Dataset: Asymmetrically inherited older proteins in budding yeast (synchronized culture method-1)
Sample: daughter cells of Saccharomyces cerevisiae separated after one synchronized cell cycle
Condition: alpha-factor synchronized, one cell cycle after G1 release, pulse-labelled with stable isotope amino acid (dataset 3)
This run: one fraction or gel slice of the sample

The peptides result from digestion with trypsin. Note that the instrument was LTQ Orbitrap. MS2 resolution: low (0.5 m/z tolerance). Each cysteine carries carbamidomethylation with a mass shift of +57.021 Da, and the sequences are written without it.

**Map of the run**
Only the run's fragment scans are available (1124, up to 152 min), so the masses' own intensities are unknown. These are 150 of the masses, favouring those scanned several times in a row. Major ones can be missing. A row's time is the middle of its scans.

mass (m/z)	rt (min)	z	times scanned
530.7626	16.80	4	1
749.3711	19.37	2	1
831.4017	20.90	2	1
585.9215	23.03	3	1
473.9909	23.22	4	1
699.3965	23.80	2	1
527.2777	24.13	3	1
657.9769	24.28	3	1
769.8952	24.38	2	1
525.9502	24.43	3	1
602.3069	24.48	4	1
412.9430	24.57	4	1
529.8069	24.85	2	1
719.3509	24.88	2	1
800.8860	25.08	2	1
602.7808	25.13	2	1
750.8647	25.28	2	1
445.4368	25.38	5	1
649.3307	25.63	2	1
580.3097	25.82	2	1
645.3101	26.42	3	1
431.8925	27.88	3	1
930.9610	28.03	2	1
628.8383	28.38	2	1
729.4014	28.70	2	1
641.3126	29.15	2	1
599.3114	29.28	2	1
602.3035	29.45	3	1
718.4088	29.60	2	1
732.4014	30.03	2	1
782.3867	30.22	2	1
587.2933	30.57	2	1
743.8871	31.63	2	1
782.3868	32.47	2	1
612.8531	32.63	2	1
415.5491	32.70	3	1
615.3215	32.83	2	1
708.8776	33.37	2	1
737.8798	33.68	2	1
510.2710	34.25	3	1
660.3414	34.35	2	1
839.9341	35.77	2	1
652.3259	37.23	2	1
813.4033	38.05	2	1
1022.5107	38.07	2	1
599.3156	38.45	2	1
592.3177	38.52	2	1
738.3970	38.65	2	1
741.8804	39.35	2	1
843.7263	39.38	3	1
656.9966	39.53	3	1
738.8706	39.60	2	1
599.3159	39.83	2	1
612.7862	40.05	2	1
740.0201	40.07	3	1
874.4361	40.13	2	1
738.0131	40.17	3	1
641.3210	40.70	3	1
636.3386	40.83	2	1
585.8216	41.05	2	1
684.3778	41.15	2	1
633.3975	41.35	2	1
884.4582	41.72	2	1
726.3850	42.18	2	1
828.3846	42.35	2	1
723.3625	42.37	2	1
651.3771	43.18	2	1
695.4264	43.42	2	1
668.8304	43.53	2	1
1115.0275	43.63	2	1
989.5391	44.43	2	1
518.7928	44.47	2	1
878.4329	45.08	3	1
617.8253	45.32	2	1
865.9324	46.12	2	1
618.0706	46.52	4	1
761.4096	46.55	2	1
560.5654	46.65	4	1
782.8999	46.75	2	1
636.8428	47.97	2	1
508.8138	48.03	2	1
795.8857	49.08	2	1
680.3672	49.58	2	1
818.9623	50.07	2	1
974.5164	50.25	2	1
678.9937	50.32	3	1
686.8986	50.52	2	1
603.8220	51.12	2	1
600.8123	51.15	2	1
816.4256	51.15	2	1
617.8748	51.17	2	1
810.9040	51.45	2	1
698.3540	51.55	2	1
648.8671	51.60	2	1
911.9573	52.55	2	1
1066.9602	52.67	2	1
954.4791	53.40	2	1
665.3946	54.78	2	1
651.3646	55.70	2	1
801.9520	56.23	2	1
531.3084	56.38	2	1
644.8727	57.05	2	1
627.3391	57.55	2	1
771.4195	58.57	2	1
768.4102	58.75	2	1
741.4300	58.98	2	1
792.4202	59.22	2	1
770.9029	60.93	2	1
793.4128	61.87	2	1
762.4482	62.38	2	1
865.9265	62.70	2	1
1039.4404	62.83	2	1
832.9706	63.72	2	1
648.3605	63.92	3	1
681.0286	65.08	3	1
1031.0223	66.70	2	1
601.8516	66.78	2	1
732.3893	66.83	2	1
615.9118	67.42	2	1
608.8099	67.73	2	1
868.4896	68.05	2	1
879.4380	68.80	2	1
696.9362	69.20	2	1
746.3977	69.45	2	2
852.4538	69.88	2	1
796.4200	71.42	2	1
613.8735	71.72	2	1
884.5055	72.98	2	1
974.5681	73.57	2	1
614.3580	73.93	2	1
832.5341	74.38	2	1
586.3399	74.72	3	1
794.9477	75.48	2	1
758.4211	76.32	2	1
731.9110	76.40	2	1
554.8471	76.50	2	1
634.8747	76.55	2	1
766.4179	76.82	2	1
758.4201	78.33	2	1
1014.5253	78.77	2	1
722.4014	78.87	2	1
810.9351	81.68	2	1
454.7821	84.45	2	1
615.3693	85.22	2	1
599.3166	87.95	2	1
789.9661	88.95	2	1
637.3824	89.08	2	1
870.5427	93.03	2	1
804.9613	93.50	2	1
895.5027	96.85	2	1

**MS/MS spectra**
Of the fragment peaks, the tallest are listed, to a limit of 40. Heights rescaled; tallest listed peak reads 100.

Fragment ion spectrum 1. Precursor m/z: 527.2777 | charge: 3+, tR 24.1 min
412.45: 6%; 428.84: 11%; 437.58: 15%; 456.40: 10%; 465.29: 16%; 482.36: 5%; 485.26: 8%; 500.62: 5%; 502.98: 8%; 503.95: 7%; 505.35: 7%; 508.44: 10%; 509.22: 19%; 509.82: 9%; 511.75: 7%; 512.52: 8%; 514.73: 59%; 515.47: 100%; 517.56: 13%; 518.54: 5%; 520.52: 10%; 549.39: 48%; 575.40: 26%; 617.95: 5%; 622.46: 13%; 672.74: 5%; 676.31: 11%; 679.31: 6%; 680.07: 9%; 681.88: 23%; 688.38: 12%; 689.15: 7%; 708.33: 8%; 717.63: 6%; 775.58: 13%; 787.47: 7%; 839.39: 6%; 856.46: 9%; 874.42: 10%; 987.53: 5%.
Peptide: ESEHPPQSILHTAK[Label:13C(6)]
Estimated confidence: 0.99
Source protein: Transcription elongation factor S-II (DST1, P07273)
Annotated peaks:
y11+++: 412.45
b4-H2O: 465.29
y10++: 549.39
y5: 575.40
y11++: 617.95
y6: 688.38
y7: 775.58
b8-H2O: 874.42
b9-H2O: 987.53

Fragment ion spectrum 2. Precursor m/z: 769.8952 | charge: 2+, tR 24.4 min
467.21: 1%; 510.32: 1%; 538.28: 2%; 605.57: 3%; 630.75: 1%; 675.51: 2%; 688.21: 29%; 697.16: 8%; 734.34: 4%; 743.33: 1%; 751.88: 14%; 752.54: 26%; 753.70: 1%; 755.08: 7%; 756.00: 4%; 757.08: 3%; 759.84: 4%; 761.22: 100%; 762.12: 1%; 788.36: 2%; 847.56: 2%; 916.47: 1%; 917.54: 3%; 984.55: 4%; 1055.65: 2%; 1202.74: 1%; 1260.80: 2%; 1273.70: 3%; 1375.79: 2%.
Peptide: QHAFAHIESHLDK[Label:13C(6)]
Estimated confidence: 0.99
Source protein: Elongation factor 3A (YEF3, P16521) (or a close relative)
Annotated peaks:
b5-NH3: 538.28
y5: 605.57
y12-H2O++: 697.16
y6: 734.34
p-H2O++: 761.22
b8-NH3: 917.54
y8: 984.55
y11: 1273.70

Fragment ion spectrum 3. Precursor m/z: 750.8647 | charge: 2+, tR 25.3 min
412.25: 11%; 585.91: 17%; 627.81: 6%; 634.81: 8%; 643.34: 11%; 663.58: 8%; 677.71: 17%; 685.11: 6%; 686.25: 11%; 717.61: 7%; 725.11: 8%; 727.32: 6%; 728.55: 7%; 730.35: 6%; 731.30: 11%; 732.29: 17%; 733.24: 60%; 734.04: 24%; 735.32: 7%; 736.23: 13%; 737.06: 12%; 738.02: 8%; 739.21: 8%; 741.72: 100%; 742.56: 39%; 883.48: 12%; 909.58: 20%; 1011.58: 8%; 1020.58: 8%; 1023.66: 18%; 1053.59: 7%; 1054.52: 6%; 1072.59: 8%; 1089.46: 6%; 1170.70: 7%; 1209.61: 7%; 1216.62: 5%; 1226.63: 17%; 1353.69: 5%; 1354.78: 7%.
Peptide: NTDFNGVNNIHQK
Estimated confidence: 0.99
Source protein: Transcription factor SFP1 (SFP1, P32432)
Annotated peaks:
y3: 412.25
y10++: 585.91
y11++: 643.34
y12-H2O++: 685.11
b7-H2O: 730.35
b7-NH3: 731.30
y6-H2O: 735.32
p-H2O++: 741.72
y8: 909.58
y9: 1023.66
b10-NH3: 1072.59
b10: 1089.46
y10: 1170.70
b11-NH3: 1209.61
b11: 1226.63
b12: 1354.78

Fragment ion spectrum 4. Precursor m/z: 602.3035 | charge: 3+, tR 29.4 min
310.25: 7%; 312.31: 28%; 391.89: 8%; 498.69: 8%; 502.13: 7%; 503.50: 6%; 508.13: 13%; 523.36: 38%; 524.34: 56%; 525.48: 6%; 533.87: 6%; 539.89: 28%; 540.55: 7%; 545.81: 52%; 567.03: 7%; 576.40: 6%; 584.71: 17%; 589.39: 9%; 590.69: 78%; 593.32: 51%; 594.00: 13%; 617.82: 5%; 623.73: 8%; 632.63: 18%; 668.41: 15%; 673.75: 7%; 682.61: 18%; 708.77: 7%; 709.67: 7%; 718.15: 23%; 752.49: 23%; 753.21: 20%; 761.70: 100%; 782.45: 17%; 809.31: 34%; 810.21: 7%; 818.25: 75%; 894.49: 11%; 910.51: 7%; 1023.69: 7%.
Peptide: GLLSAEHTTLNGSPDHR
Estimated confidence: 0.99
Source protein: Cysteine desulfurase, mitochondrial (NFS1, P25374)
Annotated peaks:
y2: 312.31
y7++: 391.89
y9++: 498.69
b10-H2O++: 503.50
y14+++: 508.13
y4: 524.34
y4 M+1: 525.48
y10-H2O++: 540.55
y15+++: 545.81
y5-H2O: 593.32
y11++: 617.82
b13-H2O++: 632.63
y6: 668.41
y12++: 682.61
y13++: 718.15
y14-H2O++: 752.49
y14++: 761.70
y7: 782.45
y15++: 818.25
b9: 910.51
b10: 1023.69

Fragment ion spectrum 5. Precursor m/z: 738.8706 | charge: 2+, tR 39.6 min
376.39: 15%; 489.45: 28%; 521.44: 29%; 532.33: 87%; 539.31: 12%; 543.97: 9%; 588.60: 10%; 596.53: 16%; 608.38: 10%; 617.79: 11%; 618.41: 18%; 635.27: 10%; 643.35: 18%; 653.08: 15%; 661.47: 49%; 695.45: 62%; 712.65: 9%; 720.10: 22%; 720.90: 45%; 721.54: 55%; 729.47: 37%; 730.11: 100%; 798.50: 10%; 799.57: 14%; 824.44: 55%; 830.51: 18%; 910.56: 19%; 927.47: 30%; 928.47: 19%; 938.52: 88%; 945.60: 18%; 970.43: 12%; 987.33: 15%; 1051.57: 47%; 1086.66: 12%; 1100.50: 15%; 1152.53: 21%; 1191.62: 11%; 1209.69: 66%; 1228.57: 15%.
Peptide: GPIGTLNYEPNSSK
Estimated confidence: 0.99
Source protein: Plasma membrane-associated coenzyme Q6 reductase PGA3 (PGA3, Q12746)
Annotated peaks:
b6-H2O: 521.44
y5: 532.33
b6: 539.31
y11-H2O++: 596.53
y6-H2O: 643.35
y12-H2O++: 653.08
y6: 661.47
p-H2O++: 730.11
b8-H2O: 798.50
y7: 824.44
b9-H2O: 927.47
b9-H2O M+1: 928.47
y8: 938.52
b9: 945.60
y9: 1051.57
y10: 1152.53
y11-H2O: 1191.62
y11: 1209.69

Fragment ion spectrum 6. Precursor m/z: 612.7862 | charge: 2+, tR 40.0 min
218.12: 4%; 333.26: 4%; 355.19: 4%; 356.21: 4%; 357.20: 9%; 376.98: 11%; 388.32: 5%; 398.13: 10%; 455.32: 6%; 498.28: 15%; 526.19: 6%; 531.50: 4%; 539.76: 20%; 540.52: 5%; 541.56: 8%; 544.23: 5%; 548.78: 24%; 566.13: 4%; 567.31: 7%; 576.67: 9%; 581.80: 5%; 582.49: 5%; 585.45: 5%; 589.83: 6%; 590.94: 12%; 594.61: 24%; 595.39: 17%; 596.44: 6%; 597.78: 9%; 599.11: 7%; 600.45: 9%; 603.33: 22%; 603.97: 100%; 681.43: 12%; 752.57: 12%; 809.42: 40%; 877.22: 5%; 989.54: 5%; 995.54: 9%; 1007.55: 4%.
Peptide: GATWGANSFDAK
Estimated confidence: 0.99
Source protein: Autophagy-related protein 27 (ATG27, P46989)
Annotated peaks:
y2: 218.12
y3: 333.26
y7++: 376.98
a4: 388.32
b4-H2O: 398.13
b5-H2O: 455.32
y9++: 498.28
b6: 544.23
y10++: 548.78
y5: 567.31
p-H2O++: 603.97
y6: 681.43
y7: 752.57
y8: 809.42
b10-H2O: 989.54
y9: 995.54
b10: 1007.55

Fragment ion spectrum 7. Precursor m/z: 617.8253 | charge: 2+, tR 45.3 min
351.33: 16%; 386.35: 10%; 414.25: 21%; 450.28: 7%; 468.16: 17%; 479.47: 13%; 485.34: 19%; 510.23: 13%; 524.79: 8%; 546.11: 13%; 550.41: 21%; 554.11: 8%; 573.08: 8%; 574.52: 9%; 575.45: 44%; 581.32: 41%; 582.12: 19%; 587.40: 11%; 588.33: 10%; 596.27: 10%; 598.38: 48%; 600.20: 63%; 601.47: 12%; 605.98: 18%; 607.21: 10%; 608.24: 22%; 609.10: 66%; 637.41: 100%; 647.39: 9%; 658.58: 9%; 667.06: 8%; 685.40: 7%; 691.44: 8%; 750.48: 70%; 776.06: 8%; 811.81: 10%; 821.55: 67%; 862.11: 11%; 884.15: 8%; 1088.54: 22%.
Peptide: ADNLAISAQGFK
Estimated confidence: 0.99
Source protein: Synaptobrevin homolog 2 (SNC2, P33328)
Annotated peaks:
y3: 351.33
a4: 386.35
b4: 414.25
b5-NH3 or y9++: 468.16
y4: 479.47
b5: 485.34
y10++: 524.79
y5: 550.41
b6-NH3: 581.32
b6-NH3 M+1: 582.12
b6: 598.38
p-H2O++: 609.10
y6: 637.41
b7: 685.40
y7: 750.48
y8: 821.55
b11: 1088.54

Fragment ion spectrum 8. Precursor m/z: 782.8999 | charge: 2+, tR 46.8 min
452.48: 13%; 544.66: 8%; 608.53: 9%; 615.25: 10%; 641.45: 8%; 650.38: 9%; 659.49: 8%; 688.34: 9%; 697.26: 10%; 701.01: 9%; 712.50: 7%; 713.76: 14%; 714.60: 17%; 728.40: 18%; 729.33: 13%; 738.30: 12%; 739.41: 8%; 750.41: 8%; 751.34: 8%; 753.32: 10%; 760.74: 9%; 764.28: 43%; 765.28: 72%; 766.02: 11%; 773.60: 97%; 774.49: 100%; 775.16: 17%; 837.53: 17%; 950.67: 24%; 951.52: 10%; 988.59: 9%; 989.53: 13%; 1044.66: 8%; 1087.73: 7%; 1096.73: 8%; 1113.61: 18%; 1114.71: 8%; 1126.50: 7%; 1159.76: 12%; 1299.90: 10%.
Peptide: CTTDHISAAGVWLK[Label:13C(6)]
Estimated confidence: 0.99
Source protein: Homocitrate dehydratase, mitochondrial (ACO2, P39533)
Annotated peaks:
y3: 452.48
y10++: 544.66
y5: 608.53
b5: 615.25
b12++: 650.38
b6: 728.40
y7: 750.41
p-H2O++: 773.60
y8: 837.53
y9: 950.67
y9 M+1: 951.52
y10: 1087.73
b11: 1113.61
b11 M+1: 1114.71
b12: 1299.90

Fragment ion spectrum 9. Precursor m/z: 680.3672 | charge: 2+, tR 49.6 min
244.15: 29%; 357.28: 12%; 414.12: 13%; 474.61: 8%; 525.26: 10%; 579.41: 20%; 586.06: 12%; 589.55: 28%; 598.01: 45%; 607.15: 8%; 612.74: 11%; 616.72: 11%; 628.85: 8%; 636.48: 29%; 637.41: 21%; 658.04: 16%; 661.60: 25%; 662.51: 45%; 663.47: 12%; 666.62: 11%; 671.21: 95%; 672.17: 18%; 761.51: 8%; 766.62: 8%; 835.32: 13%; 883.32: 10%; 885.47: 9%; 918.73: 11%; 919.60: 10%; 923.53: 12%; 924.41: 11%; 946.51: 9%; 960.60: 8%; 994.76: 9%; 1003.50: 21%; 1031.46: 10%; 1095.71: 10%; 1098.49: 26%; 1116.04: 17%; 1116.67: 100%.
Peptide: GATVAQAEAFGIPK
Estimated confidence: 0.99
Source protein: DNA-directed RNA polymerase I subunit RPA49 (RPA49, Q01080)
Annotated peaks:
y2: 244.15
y3: 357.28
p-H2O++: 671.21
y7: 761.51
b10: 946.51
y9: 960.60
b11: 1003.50
y10: 1031.46
b12-H2O: 1098.49
b12: 1116.67

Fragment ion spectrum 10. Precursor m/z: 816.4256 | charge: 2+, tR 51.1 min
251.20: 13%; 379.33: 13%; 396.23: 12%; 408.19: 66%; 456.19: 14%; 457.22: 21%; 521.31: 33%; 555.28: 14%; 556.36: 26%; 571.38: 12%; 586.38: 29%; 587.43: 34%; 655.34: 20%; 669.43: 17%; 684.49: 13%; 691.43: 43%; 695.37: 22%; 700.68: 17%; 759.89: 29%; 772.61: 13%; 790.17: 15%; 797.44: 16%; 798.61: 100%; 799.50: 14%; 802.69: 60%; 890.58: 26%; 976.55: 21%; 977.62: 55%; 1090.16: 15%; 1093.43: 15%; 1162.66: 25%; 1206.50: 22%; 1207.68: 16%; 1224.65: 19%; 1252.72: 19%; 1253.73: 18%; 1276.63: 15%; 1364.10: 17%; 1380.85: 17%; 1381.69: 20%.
Peptide: ELLNGQSAQGLITCK
Estimated confidence: 0.99
Source protein: Glycerol-3-phosphate dehydrogenase [NAD(+)] 1 (GPD1, Q00055)
Annotated peaks:
y3: 408.19
y4: 521.31
b6: 655.34
y6: 691.43
y13++: 695.37
y8: 890.58
y9: 977.62
y11: 1162.66
b12: 1224.65
y12: 1276.63

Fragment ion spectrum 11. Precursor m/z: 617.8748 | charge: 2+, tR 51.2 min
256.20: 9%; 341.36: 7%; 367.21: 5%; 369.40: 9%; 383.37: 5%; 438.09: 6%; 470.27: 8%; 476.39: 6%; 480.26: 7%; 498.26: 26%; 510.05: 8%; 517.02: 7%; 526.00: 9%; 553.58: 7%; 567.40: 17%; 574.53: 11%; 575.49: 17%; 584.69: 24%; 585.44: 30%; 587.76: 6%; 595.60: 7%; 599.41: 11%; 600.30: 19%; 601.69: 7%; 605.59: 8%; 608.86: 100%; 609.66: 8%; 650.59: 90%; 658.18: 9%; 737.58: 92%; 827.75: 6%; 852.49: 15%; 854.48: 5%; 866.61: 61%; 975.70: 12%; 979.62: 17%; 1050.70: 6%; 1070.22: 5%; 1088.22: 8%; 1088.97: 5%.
Peptide: LAALESPPPVLK
Estimated confidence: 0.99
Source protein: Vacuolar protein sorting-associated protein 1 (VPS1, P21576)
Annotated peaks:
b3: 256.20
b4: 369.40
a5: 470.27
b5-H2O: 480.26
b5: 498.26
y10-H2O++: 517.02
y10++: 526.00
y5: 553.58
b6-H2O: 567.40
b6: 585.44
p-H2O++: 608.86
y6: 650.59
y7: 737.58
y8: 866.61
b10: 975.70
y9: 979.62
y10: 1050.70
b11: 1088.97

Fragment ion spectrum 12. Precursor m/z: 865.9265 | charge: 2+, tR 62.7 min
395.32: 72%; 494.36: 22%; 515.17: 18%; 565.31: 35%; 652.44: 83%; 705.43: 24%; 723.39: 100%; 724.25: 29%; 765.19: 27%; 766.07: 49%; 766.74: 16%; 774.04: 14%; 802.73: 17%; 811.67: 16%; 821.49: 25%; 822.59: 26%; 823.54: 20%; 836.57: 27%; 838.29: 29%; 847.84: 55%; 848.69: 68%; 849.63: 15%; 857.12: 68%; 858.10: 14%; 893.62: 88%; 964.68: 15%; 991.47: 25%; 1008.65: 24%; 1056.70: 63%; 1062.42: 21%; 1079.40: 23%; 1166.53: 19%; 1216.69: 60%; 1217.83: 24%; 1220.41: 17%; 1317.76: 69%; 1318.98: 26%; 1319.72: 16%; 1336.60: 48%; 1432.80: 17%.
Peptide: LANDTCYGLASAVFTK
Estimated confidence: 0.99
Source protein: Aldehyde dehydrogenase [NAD(P)+] 2 (ALD3, P54114) (or a close relative)
Annotated peaks:
y3: 395.32
y4: 494.36
b5: 515.17
y5: 565.31
y6: 652.44
y7-H2O: 705.43
y7: 723.39
y7 M+1: 724.25
y14++: 774.04
b7-NH3: 821.49
y8: 836.57
b7: 838.29
p-H2O++: 857.12
y9: 893.62
b9-NH3: 991.47
b9: 1008.65
y10: 1056.70
b10-NH3: 1062.42
b10: 1079.40
b11: 1166.53
y11: 1216.69
y11 M+1: 1217.83
y12: 1317.76
b13-NH3: 1319.72
b13: 1336.60
y13: 1432.80

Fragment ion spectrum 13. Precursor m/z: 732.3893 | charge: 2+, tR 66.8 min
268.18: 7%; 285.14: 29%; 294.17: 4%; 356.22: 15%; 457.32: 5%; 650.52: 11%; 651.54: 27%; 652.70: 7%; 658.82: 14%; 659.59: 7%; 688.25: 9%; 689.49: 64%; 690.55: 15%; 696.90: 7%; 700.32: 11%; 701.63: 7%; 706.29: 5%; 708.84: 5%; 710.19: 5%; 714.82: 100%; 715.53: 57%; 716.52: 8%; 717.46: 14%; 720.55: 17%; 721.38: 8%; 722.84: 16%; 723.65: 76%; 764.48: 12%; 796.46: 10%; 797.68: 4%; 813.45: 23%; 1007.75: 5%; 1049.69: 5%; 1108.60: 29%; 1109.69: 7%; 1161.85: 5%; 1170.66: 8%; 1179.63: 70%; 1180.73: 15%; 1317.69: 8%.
Peptide: FHATNELPFLFK
Estimated confidence: 0.99
Source protein: Mannose-6-phosphate isomerase (PMI40, P29952)
Annotated peaks:
b2-NH3: 268.18
b2: 285.14
y2: 294.17
b3: 356.22
b4: 457.32
y5: 651.54
y5 M+1: 652.70
y11++: 658.82
b6: 700.32
p-H2O++: 723.65
y6: 764.48
b7-NH3: 796.46
b7: 813.45
y8: 1007.75
y9: 1108.60
y9 M+1: 1109.69
b10: 1170.66
y10: 1179.63
y10 M+1: 1180.73
b11: 1317.69

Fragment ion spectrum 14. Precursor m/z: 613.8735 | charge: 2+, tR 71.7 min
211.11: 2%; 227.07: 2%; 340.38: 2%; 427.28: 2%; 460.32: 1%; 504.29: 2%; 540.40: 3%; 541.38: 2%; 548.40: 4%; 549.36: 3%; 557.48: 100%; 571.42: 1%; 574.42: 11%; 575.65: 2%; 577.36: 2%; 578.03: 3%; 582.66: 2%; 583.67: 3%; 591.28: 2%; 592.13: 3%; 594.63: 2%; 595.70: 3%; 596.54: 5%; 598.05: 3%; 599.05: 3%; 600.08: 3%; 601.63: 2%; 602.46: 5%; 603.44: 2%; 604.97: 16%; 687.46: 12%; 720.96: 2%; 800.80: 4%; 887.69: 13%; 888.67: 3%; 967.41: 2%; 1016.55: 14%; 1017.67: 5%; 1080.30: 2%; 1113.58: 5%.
Peptide: IPESLINSLIK
Estimated confidence: 0.99
Source protein: Saccharolysin (PRD1, P25375)
Annotated peaks:
b3: 340.38
b4: 427.28
b5: 540.40
y10-H2O++: 548.40
y10++: 557.48
y5: 574.42
p-H2O++: 604.97
y6: 687.46
y8: 887.69
y8 M+1: 888.67
b9: 967.41
y9: 1016.55
y9 M+1: 1017.67
y10: 1113.58

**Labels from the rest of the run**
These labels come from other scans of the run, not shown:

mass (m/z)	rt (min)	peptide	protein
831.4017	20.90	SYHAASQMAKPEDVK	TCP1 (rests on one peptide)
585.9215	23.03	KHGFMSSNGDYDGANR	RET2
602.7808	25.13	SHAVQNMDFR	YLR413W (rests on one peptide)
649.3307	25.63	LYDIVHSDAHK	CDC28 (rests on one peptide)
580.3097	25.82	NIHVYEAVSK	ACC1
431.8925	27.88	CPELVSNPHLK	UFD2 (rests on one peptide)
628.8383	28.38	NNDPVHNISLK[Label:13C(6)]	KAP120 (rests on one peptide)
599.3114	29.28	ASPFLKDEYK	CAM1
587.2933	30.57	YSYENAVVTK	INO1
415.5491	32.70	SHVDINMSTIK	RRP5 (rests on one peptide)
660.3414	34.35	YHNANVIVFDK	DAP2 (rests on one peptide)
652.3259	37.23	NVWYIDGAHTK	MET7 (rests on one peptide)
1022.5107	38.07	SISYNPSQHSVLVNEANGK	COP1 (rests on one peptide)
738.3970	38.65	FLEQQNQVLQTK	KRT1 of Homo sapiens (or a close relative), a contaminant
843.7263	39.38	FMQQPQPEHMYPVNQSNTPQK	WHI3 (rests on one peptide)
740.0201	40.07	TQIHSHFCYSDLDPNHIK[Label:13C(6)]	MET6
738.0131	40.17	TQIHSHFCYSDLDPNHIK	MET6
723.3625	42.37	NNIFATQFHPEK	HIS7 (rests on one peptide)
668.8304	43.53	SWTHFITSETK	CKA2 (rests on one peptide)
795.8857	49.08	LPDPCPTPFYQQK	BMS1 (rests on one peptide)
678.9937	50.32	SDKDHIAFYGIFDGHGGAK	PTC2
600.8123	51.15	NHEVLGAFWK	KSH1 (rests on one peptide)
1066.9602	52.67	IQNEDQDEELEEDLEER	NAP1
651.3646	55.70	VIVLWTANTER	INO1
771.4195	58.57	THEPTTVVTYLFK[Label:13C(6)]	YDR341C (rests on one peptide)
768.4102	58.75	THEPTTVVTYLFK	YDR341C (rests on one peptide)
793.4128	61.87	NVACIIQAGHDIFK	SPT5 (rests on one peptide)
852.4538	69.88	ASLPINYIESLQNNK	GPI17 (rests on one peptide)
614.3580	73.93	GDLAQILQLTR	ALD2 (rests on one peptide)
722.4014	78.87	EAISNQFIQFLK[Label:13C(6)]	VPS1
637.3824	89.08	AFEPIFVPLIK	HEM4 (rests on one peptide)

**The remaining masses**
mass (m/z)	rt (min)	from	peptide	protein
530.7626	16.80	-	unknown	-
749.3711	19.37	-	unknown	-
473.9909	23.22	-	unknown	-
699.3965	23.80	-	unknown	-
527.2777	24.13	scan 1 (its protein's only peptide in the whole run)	ESEHPPQSILHTAK[Label:13C(6)]	DST1 (rests on one peptide)
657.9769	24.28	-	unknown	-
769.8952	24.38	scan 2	QHAFAHIESHLDK[Label:13C(6)]	YEF3 (or a close relative)
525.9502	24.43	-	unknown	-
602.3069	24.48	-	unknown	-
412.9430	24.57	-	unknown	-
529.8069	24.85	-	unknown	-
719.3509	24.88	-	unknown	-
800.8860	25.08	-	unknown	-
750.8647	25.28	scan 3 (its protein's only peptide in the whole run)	NTDFNGVNNIHQK	SFP1 (rests on one peptide)
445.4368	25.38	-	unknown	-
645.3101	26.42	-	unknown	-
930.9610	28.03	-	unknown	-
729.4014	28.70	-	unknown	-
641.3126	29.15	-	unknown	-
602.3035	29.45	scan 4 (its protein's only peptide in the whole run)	GLLSAEHTTLNGSPDHR	NFS1 (rests on one peptide)
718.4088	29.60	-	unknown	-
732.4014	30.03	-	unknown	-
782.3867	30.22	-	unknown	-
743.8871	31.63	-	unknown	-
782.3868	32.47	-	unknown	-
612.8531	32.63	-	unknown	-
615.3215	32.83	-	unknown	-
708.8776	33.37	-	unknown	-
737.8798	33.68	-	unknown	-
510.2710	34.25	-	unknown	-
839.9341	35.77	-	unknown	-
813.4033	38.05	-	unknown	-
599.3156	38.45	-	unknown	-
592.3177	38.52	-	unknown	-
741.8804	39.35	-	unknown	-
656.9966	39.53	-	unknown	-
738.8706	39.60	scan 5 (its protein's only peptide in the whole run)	GPIGTLNYEPNSSK	PGA3 (rests on one peptide)
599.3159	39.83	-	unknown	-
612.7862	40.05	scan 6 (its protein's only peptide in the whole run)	GATWGANSFDAK	ATG27 (rests on one peptide)
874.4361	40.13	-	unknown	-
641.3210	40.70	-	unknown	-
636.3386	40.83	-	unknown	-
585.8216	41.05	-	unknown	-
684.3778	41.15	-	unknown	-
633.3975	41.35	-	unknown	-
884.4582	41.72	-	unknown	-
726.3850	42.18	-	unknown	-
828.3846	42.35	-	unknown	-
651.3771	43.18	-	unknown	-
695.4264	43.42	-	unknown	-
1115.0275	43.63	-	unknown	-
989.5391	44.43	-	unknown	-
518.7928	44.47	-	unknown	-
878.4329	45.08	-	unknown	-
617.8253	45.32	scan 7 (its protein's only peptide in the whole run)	ADNLAISAQGFK	SNC2 (rests on one peptide)
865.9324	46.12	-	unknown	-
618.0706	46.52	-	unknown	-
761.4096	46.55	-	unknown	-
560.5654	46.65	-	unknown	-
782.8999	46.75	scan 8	CTTDHISAAGVWLK[Label:13C(6)]	ACO2
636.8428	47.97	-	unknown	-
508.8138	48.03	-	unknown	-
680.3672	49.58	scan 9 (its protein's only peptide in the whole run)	GATVAQAEAFGIPK	RPA49 (rests on one peptide)
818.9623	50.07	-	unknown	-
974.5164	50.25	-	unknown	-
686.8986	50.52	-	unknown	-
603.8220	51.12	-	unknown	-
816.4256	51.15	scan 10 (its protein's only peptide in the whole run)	ELLNGQSAQGLITCK	GPD1 (rests on one peptide)
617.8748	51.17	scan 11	LAALESPPPVLK	VPS1
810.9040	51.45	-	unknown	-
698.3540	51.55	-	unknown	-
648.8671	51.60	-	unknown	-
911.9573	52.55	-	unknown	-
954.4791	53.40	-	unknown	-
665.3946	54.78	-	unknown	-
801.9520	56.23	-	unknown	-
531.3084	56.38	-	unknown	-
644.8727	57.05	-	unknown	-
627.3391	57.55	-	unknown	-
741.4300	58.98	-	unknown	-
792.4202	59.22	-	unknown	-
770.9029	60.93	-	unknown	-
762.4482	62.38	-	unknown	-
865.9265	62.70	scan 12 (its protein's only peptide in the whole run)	LANDTCYGLASAVFTK	ALD3 (or a close relative) (rests on one peptide)
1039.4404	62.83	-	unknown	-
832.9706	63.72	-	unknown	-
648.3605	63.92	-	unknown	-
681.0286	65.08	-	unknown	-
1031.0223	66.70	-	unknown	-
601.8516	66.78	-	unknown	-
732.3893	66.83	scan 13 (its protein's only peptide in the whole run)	FHATNELPFLFK	PMI40 (rests on one peptide)
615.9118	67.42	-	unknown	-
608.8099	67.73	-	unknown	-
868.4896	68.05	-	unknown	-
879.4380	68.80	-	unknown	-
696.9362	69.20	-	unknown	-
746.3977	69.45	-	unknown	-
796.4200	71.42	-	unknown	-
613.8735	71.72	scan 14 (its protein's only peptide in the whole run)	IPESLINSLIK	PRD1 (rests on one peptide)
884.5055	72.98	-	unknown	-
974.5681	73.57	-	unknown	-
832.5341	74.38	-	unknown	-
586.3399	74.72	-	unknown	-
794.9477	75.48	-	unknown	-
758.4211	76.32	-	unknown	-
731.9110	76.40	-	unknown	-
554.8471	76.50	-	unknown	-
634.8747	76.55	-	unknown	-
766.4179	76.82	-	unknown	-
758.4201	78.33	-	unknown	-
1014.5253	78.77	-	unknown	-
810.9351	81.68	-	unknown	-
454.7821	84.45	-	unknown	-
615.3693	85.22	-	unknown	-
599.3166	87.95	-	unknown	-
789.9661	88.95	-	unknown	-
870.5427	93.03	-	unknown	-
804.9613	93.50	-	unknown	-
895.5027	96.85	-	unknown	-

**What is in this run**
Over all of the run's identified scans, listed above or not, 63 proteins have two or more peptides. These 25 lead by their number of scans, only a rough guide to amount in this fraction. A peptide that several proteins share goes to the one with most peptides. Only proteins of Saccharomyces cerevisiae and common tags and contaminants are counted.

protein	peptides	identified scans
Glyceraldehyde-3-phosphate dehydrogenase 3 (TDH3, P00359)	2	72
Enolase 2 (ENO2, P00925)	4	51
Phosphoglycerate kinase (PGK1, P00560)	3	26
Magnesium-activated aldehyde dehydrogenase, cytosolic (ALD6, P54115)	2	26
Phosphoglycerate mutase 1 (GPM1, P00950)	2	15
ATP-dependent molecular chaperone HSC82 (HSC82, P15108)	3	14
Ribosome-associated molecular chaperone SSB2 (SSB2, P40150)	5	11
Pyruvate kinase 1 (CDC19, P00549)	9	10
Fatty acid synthase subunit alpha (FAS2, P19097)	5	9
Acetyl-CoA carboxylase (ACC1, Q00955)	5	6
Large ribosomal subunit protein uL14A (RPL23A, P0CX41)	2	6
Elongation factor 2 (EFT1, P32324)	4	4
ATP-dependent 6-phosphofructokinase subunit alpha (PFK1, P16861)	4	4
Pyruvate decarboxylase isozyme 1 (PDC1, P06169)	3	4
Heat shock protein SSA1 (SSA1, P10591) (or a close relative)	3	3
Heat shock protein 104 (HSP104, P31539)	3	3
Adenosylhomocysteinase (SAH1, P39954)	3	3
Fatty acid synthase subunit beta (FAS1, P07149)	3	3
Elongation factor 1-alpha (TEF1, P02994)	2	3
Chorismate synthase ARO2 (ARO2, P28777)	2	3
Lysine--tRNA ligase, cytoplasmic (KRS1, P15180)	2	3
Elongation factor 3A (YEF3, P16521) (or a close relative)	2	3
Tryptophan synthase (TRP5, P00931)	2	3
UTP--glucose-1-phosphate uridylyltransferase (UGP1, P32861)	2	3
Hexokinase-1 (HXK1, P04806)	2	3